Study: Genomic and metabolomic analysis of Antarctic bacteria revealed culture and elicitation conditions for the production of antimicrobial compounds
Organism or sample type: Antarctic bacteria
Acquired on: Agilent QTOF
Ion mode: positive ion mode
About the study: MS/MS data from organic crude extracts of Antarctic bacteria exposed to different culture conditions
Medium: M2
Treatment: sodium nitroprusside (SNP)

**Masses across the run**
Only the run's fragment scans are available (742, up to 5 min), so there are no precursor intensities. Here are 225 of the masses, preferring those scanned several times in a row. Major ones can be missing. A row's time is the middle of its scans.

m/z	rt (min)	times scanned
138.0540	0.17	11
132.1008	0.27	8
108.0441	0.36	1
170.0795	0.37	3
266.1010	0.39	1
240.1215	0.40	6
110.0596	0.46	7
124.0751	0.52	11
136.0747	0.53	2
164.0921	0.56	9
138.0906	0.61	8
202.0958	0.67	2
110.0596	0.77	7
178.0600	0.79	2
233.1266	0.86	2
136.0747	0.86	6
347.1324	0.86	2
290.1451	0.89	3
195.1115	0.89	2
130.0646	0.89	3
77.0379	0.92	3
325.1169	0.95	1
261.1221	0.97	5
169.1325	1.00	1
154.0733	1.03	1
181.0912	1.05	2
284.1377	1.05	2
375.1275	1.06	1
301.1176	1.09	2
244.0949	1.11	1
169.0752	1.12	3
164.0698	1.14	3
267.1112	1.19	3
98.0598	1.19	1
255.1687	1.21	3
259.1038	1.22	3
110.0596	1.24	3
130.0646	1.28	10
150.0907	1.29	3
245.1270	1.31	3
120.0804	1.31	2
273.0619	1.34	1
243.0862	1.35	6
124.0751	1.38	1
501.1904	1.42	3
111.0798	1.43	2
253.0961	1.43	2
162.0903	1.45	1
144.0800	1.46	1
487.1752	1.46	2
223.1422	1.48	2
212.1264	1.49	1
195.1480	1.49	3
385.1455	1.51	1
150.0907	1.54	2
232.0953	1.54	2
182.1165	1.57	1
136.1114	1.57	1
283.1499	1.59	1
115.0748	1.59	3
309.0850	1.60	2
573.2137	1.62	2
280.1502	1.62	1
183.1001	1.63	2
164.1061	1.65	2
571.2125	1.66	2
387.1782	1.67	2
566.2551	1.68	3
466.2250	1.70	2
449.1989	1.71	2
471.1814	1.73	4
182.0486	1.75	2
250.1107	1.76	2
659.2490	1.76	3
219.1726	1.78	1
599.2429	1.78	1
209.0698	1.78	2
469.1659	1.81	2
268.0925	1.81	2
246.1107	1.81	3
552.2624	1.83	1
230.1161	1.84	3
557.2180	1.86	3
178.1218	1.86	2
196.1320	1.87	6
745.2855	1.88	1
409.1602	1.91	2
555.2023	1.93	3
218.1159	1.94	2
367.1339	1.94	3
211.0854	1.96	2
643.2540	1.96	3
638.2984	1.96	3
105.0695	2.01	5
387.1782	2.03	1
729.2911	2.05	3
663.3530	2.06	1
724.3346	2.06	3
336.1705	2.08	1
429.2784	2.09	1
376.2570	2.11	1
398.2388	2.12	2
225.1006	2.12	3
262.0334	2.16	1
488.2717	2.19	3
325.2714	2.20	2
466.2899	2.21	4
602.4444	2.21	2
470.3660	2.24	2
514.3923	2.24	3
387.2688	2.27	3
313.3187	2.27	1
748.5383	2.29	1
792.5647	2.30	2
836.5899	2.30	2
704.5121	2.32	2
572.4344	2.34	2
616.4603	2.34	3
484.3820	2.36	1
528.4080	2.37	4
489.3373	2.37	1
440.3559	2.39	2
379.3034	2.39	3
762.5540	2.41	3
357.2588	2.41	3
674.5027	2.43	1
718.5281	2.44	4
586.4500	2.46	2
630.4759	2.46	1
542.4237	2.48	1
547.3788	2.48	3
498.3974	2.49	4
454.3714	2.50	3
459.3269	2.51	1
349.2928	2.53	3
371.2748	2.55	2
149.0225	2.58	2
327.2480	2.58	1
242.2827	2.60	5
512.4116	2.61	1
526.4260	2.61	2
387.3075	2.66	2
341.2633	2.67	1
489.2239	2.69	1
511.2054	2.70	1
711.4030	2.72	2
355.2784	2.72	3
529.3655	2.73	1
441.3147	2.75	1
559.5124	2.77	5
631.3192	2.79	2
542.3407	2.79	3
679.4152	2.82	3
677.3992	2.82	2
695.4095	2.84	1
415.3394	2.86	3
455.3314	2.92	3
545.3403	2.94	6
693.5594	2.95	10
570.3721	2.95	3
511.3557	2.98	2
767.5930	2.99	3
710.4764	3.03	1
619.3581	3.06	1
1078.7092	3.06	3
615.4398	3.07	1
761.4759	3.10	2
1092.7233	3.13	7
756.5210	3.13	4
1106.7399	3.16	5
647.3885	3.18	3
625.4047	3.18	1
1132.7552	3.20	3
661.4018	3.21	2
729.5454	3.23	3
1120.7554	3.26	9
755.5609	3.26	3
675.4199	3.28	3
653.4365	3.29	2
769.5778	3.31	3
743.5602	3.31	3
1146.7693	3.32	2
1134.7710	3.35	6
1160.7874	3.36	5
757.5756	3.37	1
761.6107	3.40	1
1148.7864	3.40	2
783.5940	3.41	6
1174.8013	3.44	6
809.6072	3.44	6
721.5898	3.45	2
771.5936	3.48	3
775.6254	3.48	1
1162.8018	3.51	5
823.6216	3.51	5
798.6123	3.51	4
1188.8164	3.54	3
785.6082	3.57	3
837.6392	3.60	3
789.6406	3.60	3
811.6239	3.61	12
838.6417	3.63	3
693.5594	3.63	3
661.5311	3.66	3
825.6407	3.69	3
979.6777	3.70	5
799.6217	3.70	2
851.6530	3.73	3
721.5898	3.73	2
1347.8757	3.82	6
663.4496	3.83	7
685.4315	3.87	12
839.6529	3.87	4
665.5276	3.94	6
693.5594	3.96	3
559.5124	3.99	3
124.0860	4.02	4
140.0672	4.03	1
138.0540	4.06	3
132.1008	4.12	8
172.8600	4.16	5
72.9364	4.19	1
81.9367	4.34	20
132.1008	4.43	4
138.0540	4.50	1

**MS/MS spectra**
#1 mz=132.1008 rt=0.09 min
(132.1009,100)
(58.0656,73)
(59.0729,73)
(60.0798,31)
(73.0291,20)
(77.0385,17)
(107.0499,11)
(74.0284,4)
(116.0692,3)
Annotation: Ion C6H14NO2+, likely [M+H]+ of C6H13NO2; structure open.
Peaks: m/z 58.0656 C3H8N+; m/z 60.0798 C3H10N+; m/z 73.0291 C3H5O2+; m/z 132.1009 precursor
Possible structures for C6H13NO2 [M+H]+ (probability): Beta-alanine betaine, C[N+](C)(C)CCC(=O)[O-]: 0.56; something else: 0.44

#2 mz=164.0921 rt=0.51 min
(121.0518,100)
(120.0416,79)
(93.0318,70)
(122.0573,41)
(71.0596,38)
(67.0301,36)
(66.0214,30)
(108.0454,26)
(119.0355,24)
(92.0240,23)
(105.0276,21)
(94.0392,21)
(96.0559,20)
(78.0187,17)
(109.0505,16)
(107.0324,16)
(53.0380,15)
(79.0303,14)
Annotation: Formula C7H9N5, ion [M+H]+. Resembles 6-dimethylaminopurine (n1c[nH]c2ncnc(N(C)C)c12) but not peak for peak; possibly an isomer.
Peaks: m/z 67.0301 C3H3N2+; m/z 71.0596 C3H7N2+; m/z 79.0303 C4H3N2+; m/z 92.0240 C4H2N3+; m/z 94.0392 C4H4N3+; m/z 96.0559 C4H6N3+; m/z 119.0355 C5H3N4+; m/z 121.0518 C5H5N4+

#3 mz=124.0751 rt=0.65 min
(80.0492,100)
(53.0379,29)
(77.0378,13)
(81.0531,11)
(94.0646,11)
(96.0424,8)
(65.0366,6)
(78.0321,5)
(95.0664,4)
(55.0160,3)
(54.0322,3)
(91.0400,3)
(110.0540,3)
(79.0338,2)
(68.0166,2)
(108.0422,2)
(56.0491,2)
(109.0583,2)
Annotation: Ion C7H10NO+, likely [M+H]+ of C7H9NO; structure open.
Peaks: m/z 53.0379 C4H5+; m/z 77.0378 C6H5+; m/z 78.0321 C5H4N+; m/z 80.0492 C5H6N+; m/z 94.0646 C6H8N+
Possible structures for C7H9NO [M+H]+ (probability): 3,5-dimethyl-3H-pyridin-4-one, CC1=CN=CC(C)C1=O: 0.18; 2,3-dimethyl-3H-pyridin-4-one, CC1=NC=CC(=O)C1C: 0.13; 2,4-dimethyl-2H-pyridin-3-one, CC1=CC=NC(C)C1=O: 0.12; something else: 0.57

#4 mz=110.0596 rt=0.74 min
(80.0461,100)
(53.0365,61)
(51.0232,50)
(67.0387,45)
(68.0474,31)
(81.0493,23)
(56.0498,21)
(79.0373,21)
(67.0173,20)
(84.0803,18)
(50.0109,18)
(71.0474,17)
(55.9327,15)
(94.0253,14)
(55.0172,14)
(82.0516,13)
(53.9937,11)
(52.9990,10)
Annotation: Ion C6H8NO+, likely [M+H]+ of C6H7NO; structure open. Much of the strong signal is not assigned to this ion.

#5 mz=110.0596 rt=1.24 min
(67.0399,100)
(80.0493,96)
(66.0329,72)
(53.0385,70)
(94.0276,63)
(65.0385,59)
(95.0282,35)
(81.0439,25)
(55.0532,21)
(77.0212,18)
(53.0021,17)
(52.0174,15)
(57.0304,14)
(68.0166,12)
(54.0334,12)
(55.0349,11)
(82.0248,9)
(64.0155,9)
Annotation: Ion C6H8NO+, likely [M+H]+ of C6H7NO; structure open.
Peaks: m/z 52.0174 C3H2N+; m/z 53.0021 C3HO+; m/z 53.0385 C4H5+; m/z 54.0334 C3H4N+; m/z 55.0532 C4H7+; m/z 65.0385 C5H5+; m/z 66.0329 C4H4N+; m/z 80.0493 C5H6N+; m/z 94.0276 C5H4NO+

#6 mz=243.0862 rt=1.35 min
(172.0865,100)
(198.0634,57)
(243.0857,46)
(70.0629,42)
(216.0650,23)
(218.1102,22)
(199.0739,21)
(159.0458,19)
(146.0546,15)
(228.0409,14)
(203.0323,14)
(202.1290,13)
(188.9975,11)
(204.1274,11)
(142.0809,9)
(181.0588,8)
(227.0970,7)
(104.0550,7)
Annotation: Ion C12H11N4O2+, likely [M+H]+ of C12H10N4O2; structure open. Much of the strong signal is not assigned to this ion.

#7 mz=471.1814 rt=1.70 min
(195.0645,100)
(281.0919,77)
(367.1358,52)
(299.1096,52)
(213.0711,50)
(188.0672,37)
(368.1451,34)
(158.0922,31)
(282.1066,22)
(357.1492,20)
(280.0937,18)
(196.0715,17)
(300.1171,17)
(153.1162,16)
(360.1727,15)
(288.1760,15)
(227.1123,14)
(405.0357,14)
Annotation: Likely CC(O)CC(=O)OC(C)CC(=O)OC(C)CC(=O)OC(C)CC(=O)OC(C)CC(=O)O (C20H32O11, [M+Na]+). This scan alone may not settle the call.
Peaks: m/z 195.0645 C10H11O4+; m/z 227.1123 C8H19O7+; m/z 357.1492 C15H26NaO8+
Possible structures for C20H32O11 [M+Na]+ (probability): CC(O)CC(=O)OC(C)CC(=O)OC(C)CC(=O)OC(C)CC(=O)OC(C)CC(=O)O: 0.73; something else: 0.27

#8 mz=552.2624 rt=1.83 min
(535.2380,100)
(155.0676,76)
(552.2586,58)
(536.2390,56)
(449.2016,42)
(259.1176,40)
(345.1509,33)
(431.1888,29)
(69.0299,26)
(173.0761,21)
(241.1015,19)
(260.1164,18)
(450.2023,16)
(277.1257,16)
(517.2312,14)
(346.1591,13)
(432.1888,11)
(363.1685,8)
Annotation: Likely CC(O)CC(=O)OC(C)CC(=O)OC(C)CC(=O)OC(C)CC(=O)OC(C)CC(=O)OC(C)CC(=O)O (C24H38O13, [M+NH4]+). Class: Carboxylic acids and derivatives.
Peaks: m/z 241.1015 C19H13+; m/z 259.1176 C12H19O6+; m/z 277.1257 C12H21O7+; m/z 345.1509 C16H25O8+; m/z 431.1888 C20H31O10+; m/z 432.1888 C19H30NO10+; m/z 449.2016 C20H33O11+; m/z 517.2312 C24H37O12+; m/z 535.2380 C24H39O13+; m/z 552.2586 precursor
Possible structures for C24H38O13 [M+NH4]+ (probability): CC(O)CC(=O)OC(C)CC(=O)OC(C)CC(=O)OC(C)CC(=O)OC(C)CC(=O)OC(C)CC(=O)O: 0.74; something else: 0.26

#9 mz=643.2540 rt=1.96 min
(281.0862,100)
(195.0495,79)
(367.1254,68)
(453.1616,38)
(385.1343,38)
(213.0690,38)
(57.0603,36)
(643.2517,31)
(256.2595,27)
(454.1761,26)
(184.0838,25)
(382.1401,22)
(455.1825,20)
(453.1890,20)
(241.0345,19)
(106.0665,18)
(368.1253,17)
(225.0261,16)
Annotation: Likely CC(O)CC(=O)OC(C)CC(=O)OC(C)CC(=O)OC(C)CC(=O)OC(C)CC(=O)OC(C)CC(=O)OC(C)CC(=O)O (C28H44O15, [M+Na]+). Class: Carboxylic acids and derivatives. This scan alone may not settle the call.
Peaks: m/z 195.0495 C6H11O7+; m/z 213.0690 C17H9+; m/z 241.0345 C10H9O7+; m/z 367.1254 C14H23O11+; m/z 453.1616 C18H29O13+; m/z 643.2517 precursor
Possible structures for C28H44O15 [M+Na]+ (probability): CC(O)CC(=O)OC(C)CC(=O)OC(C)CC(=O)OC(C)CC(=O)OC(C)CC(=O)OC(C)CC(=O)OC(C)CC(=O)O: 0.75; something else: 0.25

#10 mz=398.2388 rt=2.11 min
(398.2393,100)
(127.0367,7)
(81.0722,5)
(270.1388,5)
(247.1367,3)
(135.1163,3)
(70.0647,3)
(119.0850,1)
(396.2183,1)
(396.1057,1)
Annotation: Tentatively CC(C)(C)C(=O)Nc1cc(NC(=O)C(C)(C)C)cc(NC(=O)C(C)(C)C)c1 (C21H33N3O3, [M+Na]+). This ion alone may not settle the call.
Peaks: m/z 70.0647 C4H8N+; m/z 119.0850 C9H11+; m/z 127.0367 C4H8NaO3+; m/z 135.1163 C10H15+; m/z 398.2393 precursor

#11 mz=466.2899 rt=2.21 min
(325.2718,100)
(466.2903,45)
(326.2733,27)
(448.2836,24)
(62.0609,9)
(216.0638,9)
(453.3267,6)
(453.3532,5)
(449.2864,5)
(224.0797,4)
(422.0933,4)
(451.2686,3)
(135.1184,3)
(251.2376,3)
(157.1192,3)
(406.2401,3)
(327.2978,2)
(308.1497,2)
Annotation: [M+H]+ of LPE 17:1, C22H44NO7P (rule-based lipid annotation). The chain is known only by its carbons and double bonds.
Peaks: m/z 62.0609 C2H8NO+; m/z 325.2718 C20H37O3+; m/z 448.2836 C22H43NO6P+; m/z 466.2903 precursor

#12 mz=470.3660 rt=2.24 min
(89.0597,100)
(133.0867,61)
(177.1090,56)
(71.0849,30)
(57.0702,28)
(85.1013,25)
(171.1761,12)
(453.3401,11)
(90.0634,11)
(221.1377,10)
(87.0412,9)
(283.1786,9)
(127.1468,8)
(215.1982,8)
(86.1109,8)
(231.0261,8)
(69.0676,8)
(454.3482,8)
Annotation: [M+NH4]+ of C23H48O8; a weak lead is CCCCCCCCCOCCOCCOCCOCCOCCOCCOCCO or something close to it.
Peaks: m/z 57.0702 C4H9+; m/z 71.0849 C5H11+; m/z 85.1013 C6H13+; m/z 89.0597 C4H9O2+; m/z 127.1468 C9H19+; m/z 133.0867 C6H13O3+; m/z 215.1982 C13H27O2+; m/z 221.1377 C10H21O5+; m/z 453.3401 C23H49O8+
Possible structures for C23H48O8 [M+NH4]+ (probability): CCCCCCCCCOCCOCCOCCOCCOCCOCCOCCO: 0.41; CCC(C)CCCCCOCCOCCOCCOCCOCCOCCOCCO (in silico): 0.03; CC(C)CCCCCCOCCOCCOCCOCCOCCOCCOCCO (in silico): 0.03; something else: 0.53

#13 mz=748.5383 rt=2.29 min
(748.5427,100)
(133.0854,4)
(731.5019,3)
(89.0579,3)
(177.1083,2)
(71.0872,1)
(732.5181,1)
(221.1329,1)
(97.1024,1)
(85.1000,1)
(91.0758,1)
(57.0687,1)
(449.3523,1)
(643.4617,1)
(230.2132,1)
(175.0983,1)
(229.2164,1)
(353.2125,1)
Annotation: Likely CCCCCCCCCCOCCOCCOCCOCCOCCOCCOCCOCCOCCOCCOCCOCCOCCO or a close isomer (C36H74O14, [M+NH4]+).
Peaks: m/z 57.0687 C4H9+; m/z 85.1000 C6H13+; m/z 89.0579 C4H9O2+; m/z 91.0758 C4H11O2+; m/z 97.1024 C7H13+; m/z 133.0854 C6H13O3+; m/z 221.1329 C17H17+; m/z 229.2164 C14H29O2+; m/z 643.4617 C32H67O12+; m/z 748.5427 precursor

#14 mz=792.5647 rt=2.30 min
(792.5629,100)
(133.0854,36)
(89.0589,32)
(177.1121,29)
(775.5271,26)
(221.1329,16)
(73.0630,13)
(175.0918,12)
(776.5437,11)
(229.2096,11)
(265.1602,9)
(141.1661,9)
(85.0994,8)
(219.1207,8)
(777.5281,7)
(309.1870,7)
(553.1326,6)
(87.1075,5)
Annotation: Likely CCCCCCCCCCOCCOCCOCCOCCOCCOCCOCCOCCOCCOCCOCCOCCOCCOCCO or a close isomer (C38H78O15, [M+NH4]+).
Peaks: m/z 73.0630 C4H9O+; m/z 85.0994 C6H13+; m/z 89.0589 C4H9O2+; m/z 133.0854 C6H13O3+; m/z 177.1121 C8H17O4+; m/z 219.1207 C10H19O5+; m/z 221.1329 C17H17+; m/z 265.1602 C19H21O+; m/z 792.5629 precursor

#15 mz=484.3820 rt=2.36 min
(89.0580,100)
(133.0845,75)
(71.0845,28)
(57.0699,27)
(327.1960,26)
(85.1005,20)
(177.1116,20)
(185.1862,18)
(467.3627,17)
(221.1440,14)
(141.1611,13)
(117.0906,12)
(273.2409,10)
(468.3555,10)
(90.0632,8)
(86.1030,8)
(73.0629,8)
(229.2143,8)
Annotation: [M+NH4]+ of C24H50O8; a weak lead is CCCCCCCCCCOCCOCCOCCOCCOCCOCCOCCO or something close to it. Class: Organooxygen compounds.
Peaks: m/z 57.0699 C4H9+; m/z 71.0845 C5H11+; m/z 85.1005 C6H13+; m/z 89.0580 C4H9O2+; m/z 117.0906 C6H13O2+; m/z 133.0845 C6H13O3+; m/z 177.1116 C8H17O4+; m/z 229.2143 C14H29O2+; m/z 468.3555 C23H50NO8+

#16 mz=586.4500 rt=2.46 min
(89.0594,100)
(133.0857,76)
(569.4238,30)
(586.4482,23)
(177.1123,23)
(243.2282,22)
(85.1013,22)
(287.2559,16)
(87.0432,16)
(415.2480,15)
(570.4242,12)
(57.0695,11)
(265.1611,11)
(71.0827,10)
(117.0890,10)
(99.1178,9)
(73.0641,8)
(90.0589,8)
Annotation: [M+NH4]+ of C29H60O10; a weak lead is CCCCCCCCCCCOCCOCCOCCOCCOCCOCCOCCOCCOCCO or something close to it. Class: Organooxygen compounds.
Peaks: m/z 57.0695 C4H9+; m/z 73.0641 C4H9O+; m/z 85.1013 C6H13+; m/z 87.0432 C4H7O2+; m/z 89.0594 C4H9O2+; m/z 99.1178 C7H15+; m/z 117.0890 C6H13O2+; m/z 133.0857 C6H13O3+; m/z 177.1123 C8H17O4+; m/z 265.1611 C12H25O6+; m/z 287.2559 C17H35O3+; m/z 569.4238 C29H61O10+; m/z 586.4482 precursor

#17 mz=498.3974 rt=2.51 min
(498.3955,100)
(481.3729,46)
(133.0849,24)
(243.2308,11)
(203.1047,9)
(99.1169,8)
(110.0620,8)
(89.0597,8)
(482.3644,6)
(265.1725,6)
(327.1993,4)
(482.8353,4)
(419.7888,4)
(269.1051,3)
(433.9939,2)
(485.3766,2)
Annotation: Ion C25H56NO8+, likely [M+NH4]+ of C25H52O8; structure open. Class: Organooxygen compounds. This scan alone may not settle the call.
Peaks: m/z 89.0597 C4H9O2+; m/z 99.1169 C7H15+; m/z 133.0849 C6H13O3+; m/z 203.1047 C13H15O2+; m/z 243.2308 C15H31O2+; m/z 327.1993 C14H31O8+; m/z 481.3729 C25H53O8+; m/z 482.3644 C24H52NO8+; m/z 498.3955 precursor
Possible structures for C25H52O8 [M+NH4]+ (probability): CCCCCCCCCCCOCCOCCOCCOCCOCCOCCOCCO: 0.42; something else: 0.58

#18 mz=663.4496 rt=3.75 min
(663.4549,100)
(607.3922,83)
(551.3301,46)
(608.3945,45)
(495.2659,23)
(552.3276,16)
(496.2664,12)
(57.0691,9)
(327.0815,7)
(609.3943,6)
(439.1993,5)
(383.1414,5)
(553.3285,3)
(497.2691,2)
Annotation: C42H63O4P, seen as [M+H]+. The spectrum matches Tris(2,4-di-tert-butylphenyl)phosphate, CC(C)(C)c1ccc(OP(=O)(Oc2ccc(C(C)(C)C)cc2C(C)(C)C)Oc2ccc(C(C)(C)C)cc2C(C)(C)C)c(C(C)(C)C)c1 (MSI level 2).
Peaks: m/z 383.1414 C22H24O4P+; m/z 439.1993 C26H32O4P+; m/z 495.2659 C30H40O4P+; m/z 551.3301 C34H48O4P+; m/z 607.3922 C38H56O4P+; m/z 663.4549 precursor

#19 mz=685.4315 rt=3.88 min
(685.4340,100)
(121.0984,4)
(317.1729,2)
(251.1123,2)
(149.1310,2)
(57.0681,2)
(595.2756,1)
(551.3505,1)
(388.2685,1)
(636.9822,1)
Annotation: Comes out with scan 18, and together they fit one molecule, C42H63O4P, as [M+H]+ there and [M+Na]+ here. That would make the ion C42H63NaO4P+.
Peaks: m/z 57.0681 C4H9+; m/z 685.4340 precursor

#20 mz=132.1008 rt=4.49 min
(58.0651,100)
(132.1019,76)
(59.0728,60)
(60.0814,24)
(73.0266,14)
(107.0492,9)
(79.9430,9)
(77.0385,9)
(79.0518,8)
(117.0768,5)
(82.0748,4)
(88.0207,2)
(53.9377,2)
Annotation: [M+H]+ of C6H13NO2; a weak lead is Beta-alanine betaine, C[N+](C)(C)CCC(=O)[O-] or something close to it.
Peaks: m/z 58.0651 C3H8N+; m/z 60.0814 C3H10N+; m/z 73.0266 C3H5O2+; m/z 132.1019 precursor
Possible structures for C6H13NO2 [M+H]+ (probability): Beta-alanine betaine, C[N+](C)(C)CCC(=O)[O-]: 0.45; something else: 0.55

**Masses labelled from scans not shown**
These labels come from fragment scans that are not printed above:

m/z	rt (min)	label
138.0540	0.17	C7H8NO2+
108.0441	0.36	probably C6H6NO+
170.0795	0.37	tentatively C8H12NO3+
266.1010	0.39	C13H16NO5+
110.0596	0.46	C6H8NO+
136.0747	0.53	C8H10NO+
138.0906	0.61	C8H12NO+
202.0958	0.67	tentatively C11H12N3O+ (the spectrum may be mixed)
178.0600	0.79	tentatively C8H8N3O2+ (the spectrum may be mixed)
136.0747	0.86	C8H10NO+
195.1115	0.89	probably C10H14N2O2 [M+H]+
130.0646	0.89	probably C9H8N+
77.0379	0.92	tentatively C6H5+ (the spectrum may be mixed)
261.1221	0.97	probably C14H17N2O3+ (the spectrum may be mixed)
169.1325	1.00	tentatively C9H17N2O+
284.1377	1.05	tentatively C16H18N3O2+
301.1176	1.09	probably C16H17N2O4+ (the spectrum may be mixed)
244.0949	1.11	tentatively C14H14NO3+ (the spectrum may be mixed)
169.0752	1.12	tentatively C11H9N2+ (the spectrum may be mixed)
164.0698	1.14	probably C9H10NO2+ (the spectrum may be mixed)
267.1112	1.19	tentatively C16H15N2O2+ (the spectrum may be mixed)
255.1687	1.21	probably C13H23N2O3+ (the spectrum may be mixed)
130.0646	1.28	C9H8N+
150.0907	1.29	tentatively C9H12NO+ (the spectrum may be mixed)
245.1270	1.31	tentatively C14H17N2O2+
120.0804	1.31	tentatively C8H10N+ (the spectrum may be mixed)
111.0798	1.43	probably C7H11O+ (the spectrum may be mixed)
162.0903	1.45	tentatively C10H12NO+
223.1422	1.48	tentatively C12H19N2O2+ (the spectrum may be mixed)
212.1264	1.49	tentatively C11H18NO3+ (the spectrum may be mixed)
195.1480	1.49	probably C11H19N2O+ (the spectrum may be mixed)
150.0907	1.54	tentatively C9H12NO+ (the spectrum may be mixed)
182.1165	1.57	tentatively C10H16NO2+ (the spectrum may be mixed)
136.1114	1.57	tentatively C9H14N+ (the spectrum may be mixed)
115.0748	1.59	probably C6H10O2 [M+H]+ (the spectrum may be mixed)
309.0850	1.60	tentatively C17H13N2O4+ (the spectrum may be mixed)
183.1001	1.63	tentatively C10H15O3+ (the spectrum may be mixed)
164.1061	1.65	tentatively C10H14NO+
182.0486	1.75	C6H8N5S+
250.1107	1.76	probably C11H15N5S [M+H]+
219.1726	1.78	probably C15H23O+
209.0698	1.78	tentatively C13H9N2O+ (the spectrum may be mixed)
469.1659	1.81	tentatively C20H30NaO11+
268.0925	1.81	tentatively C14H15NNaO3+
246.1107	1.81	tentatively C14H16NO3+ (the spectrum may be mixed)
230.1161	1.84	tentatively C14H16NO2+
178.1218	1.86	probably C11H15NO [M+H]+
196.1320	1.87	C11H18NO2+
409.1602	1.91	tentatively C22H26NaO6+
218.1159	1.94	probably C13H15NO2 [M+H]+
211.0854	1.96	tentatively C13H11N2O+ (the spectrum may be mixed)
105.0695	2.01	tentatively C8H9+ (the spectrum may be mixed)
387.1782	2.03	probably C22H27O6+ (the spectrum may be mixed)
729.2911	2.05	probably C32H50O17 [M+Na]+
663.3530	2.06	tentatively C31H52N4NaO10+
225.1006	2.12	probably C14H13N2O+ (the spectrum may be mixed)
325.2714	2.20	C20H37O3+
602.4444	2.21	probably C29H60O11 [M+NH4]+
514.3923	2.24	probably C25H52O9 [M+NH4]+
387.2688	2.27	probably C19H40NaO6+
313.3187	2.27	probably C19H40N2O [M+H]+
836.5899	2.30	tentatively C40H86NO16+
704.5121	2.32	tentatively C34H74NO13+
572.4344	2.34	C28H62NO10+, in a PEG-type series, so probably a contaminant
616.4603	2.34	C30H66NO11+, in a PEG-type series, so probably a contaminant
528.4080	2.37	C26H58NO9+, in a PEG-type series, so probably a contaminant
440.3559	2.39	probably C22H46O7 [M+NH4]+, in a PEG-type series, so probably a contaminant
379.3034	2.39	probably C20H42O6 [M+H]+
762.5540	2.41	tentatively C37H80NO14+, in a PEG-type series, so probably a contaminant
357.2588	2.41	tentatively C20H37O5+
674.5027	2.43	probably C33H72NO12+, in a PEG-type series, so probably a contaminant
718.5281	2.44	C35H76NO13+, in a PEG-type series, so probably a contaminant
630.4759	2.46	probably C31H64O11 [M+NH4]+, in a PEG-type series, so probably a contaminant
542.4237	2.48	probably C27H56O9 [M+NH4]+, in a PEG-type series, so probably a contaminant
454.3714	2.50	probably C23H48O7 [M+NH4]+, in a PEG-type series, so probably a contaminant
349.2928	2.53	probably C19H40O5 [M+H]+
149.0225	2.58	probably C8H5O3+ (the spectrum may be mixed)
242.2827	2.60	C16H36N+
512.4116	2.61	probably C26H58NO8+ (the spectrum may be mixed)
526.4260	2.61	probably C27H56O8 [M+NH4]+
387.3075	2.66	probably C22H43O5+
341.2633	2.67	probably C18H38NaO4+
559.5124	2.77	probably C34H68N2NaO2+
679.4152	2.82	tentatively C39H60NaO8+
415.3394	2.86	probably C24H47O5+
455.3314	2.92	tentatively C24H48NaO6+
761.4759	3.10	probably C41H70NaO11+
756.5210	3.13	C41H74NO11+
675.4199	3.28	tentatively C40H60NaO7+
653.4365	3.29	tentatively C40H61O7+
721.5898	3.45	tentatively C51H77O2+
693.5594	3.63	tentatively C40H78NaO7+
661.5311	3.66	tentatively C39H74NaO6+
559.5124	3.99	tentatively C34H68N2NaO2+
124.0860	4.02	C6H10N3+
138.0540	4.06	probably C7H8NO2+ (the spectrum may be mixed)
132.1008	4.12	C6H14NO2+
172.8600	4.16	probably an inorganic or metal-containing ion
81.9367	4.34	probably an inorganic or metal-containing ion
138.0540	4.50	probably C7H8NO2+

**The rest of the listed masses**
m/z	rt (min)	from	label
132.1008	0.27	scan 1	probably C6H13NO2 [M+H]+
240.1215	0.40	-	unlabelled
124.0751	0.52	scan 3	probably C7H9NO [M+H]+
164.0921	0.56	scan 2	tentatively 6-dimethylaminopurine or an isomer, C7H9N5 [M+H]+
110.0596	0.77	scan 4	probably C6H7NO [M+H]+ (the spectrum may be mixed)
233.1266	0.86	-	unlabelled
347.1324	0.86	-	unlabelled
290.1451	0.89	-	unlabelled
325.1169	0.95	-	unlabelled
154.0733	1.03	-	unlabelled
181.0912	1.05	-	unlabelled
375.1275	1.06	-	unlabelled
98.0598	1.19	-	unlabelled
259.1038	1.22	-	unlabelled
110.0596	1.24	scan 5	probably C6H7NO [M+H]+
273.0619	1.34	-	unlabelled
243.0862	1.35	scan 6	probably C12H10N4O2 [M+H]+ (the spectrum may be mixed)
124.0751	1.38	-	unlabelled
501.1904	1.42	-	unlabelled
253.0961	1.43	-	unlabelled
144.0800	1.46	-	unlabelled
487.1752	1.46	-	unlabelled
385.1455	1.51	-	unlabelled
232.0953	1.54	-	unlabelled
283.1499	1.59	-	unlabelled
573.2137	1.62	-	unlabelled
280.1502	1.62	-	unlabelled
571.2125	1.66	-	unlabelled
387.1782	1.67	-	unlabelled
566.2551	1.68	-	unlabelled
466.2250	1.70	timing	probably [M+NH4]+ of the molecule that gives 471.1814 (C20H32O11)
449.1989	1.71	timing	probably [M+H]+ of the molecule that gives 471.1814 (C20H32O11)
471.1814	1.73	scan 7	likely CC(O)CC(=O)OC(C)CC(=O)OC(C)CC(=O)OC(C)CC(=O)OC(C)CC(=O)O, C20H32O11 [M+Na]+
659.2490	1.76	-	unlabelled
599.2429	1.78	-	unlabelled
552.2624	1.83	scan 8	likely CC(O)CC(=O)OC(C)CC(=O)OC(C)CC(=O)OC(C)CC(=O)OC(C)CC(=O)OC(C)CC(=O)O, C24H38O13 [M+NH4]+, usually a lab contaminant
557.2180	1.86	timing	probably [M+Na]+ of the molecule that gives 552.2624 (C24H38O13), usually a lab contaminant
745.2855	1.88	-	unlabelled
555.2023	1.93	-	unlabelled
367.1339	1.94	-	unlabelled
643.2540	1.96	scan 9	likely CC(O)CC(=O)OC(C)CC(=O)OC(C)CC(=O)OC(C)CC(=O)OC(C)CC(=O)OC(C)CC(=O)OC(C)CC(=O)O, C28H44O15 [M+Na]+, usually a lab contaminant
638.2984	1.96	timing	probably [M+NH4]+ of the molecule that gives 643.2540 (C28H44O15), usually a lab contaminant
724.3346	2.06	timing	probably [M+NH4]+ of the molecule that gives 729.2911 (C32H50O17)
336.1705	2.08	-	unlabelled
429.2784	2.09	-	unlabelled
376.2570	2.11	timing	probably [M+H]+ of the molecule that gives 398.2388 (C21H33N3O3), usually a lab contaminant
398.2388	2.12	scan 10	tentatively CC(C)(C)C(=O)Nc1cc(NC(=O)C(C)(C)C)cc(NC(=O)C(C)(C)C)c1, C21H33N3O3 [M+Na]+, usually a lab contaminant
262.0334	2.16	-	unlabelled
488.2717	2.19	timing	probably [M+Na]+ of the molecule that gives 466.2899 (LPE 17:1)
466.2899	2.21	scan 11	LPE 17:1, C22H44NO7P [M+H]+
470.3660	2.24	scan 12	tentatively CCCCCCCCCOCCOCCOCCOCCOCCOCCOCCO or an isomer, C23H48O8 [M+NH4]+, usually a lab contaminant
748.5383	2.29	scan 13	likely CCCCCCCCCCOCCOCCOCCOCCOCCOCCOCCOCCOCCOCCOCCOCCOCCO or an isomer, C36H74O14 [M+NH4]+, usually a lab contaminant
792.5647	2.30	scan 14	likely CCCCCCCCCCOCCOCCOCCOCCOCCOCCOCCOCCOCCOCCOCCOCCOCCOCCO or an isomer, C38H78O15 [M+NH4]+, usually a lab contaminant
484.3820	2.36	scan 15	tentatively CCCCCCCCCCOCCOCCOCCOCCOCCOCCOCCO or an isomer, C24H50O8 [M+NH4]+, usually a lab contaminant
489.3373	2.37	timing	probably [M+Na]+ of the molecule that gives 484.3820 (tentatively CCCCCCCCCCOCCOCCOCCOCCOCCOCCOCCO or an isomer), usually a lab contaminant
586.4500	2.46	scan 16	tentatively CCCCCCCCCCCOCCOCCOCCOCCOCCOCCOCCOCCOCCO or an isomer, C29H60O10 [M+NH4]+, usually a lab contaminant
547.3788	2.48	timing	probably [M+Na]+ of the molecule that gives 542.4237 (C27H56O9), in a PEG-type series, so probably a contaminant
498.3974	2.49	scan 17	probably C25H52O8 [M+NH4]+, in a PEG-type series, so probably a contaminant
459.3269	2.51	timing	probably [M+Na]+ of the molecule that gives 454.3714 (C23H48O7), in a PEG-type series, so probably a contaminant
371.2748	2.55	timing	probably [M+Na]+ of the molecule that gives 349.2928 (C19H40O5)
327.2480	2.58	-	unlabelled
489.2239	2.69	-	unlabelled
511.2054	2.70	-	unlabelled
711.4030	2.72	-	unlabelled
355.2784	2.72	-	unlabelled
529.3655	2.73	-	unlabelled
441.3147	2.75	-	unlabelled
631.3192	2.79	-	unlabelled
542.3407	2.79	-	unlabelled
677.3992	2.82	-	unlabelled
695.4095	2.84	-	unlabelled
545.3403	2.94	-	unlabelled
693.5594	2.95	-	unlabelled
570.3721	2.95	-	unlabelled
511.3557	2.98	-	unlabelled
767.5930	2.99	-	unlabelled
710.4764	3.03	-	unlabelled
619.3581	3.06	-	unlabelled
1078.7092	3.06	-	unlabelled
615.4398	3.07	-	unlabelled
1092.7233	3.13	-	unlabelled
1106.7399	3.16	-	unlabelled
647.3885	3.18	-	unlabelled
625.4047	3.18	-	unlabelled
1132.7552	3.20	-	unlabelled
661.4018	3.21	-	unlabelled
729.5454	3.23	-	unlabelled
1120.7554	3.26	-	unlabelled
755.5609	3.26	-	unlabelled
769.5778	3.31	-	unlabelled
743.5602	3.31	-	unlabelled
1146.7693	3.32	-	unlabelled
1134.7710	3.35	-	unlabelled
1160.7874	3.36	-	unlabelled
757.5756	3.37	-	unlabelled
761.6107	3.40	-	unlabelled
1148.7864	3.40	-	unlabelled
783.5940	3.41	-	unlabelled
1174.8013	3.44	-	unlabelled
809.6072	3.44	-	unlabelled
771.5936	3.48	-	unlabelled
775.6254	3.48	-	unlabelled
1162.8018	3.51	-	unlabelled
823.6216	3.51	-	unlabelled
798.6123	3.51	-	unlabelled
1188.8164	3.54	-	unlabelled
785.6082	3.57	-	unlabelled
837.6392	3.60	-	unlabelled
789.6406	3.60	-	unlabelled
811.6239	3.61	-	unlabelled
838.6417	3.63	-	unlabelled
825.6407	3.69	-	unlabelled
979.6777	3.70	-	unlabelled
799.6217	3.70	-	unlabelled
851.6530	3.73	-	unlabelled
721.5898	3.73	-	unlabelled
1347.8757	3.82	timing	probably [2M+Na]+ of the molecule that gives 663.4496 (putatively Tris(2,4-di-tert-butylphenyl)phosphate), usually a lab contaminant
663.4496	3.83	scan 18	putatively Tris(2,4-di-tert-butylphenyl)phosphate, C42H63O4P [M+H]+, usually a lab contaminant
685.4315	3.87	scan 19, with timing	probably [M+Na]+ of the molecule that gives 663.4496 (putatively Tris(2,4-di-tert-butylphenyl)phosphate), usually a lab contaminant
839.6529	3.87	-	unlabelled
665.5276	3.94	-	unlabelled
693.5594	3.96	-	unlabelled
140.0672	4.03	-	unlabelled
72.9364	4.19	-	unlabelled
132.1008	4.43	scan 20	tentatively Beta-alanine betaine or an isomer, C6H13NO2 [M+H]+

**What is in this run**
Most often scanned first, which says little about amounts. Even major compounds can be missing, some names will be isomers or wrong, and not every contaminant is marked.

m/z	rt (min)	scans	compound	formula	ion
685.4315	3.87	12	putatively Tris(2,4-di-tert-butylphenyl)phosphate, usually a lab contaminant	C42H63O4P	probably [M+Na]+
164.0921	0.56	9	tentatively 6-dimethylaminopurine or an isomer	C7H9N5	[M+H]+
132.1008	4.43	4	tentatively Beta-alanine betaine or an isomer	C6H13NO2	[M+H]+
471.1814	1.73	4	likely CC(O)CC(=O)OC(C)CC(=O)OC(C)CC(=O)OC(C)CC(=O)OC(C)CC(=O)O	C20H32O11	[M+Na]+
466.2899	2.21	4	LPE 17:1	C22H44NO7P	[M+H]+
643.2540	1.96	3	likely CC(O)CC(=O)OC(C)CC(=O)OC(C)CC(=O)OC(C)CC(=O)OC(C)CC(=O)OC(C)CC(=O)OC(C)CC(=O)O, usually a lab contaminant	C28H44O15	[M+Na]+
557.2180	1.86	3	likely CC(O)CC(=O)OC(C)CC(=O)OC(C)CC(=O)OC(C)CC(=O)OC(C)CC(=O)OC(C)CC(=O)O, usually a lab contaminant	C24H38O13	probably [M+Na]+
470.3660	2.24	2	tentatively CCCCCCCCCOCCOCCOCCOCCOCCOCCOCCO or an isomer, usually a lab contaminant	C23H48O8	[M+NH4]+
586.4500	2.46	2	tentatively CCCCCCCCCCCOCCOCCOCCOCCOCCOCCOCCOCCOCCO or an isomer, usually a lab contaminant	C29H60O10	[M+NH4]+
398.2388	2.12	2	tentatively CC(C)(C)C(=O)Nc1cc(NC(=O)C(C)(C)C)cc(NC(=O)C(C)(C)C)c1, usually a lab contaminant	C21H33N3O3	[M+Na]+
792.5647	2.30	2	likely CCCCCCCCCCOCCOCCOCCOCCOCCOCCOCCOCCOCCOCCOCCOCCOCCOCCO or an isomer, usually a lab contaminant	C38H78O15	[M+NH4]+
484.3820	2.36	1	tentatively CCCCCCCCCCOCCOCCOCCOCCOCCOCCOCCO or an isomer, usually a lab contaminant	C24H50O8	[M+NH4]+
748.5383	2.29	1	likely CCCCCCCCCCOCCOCCOCCOCCOCCOCCOCCOCCOCCOCCOCCOCCOCCO or an isomer, usually a lab contaminant	C36H74O14	[M+NH4]+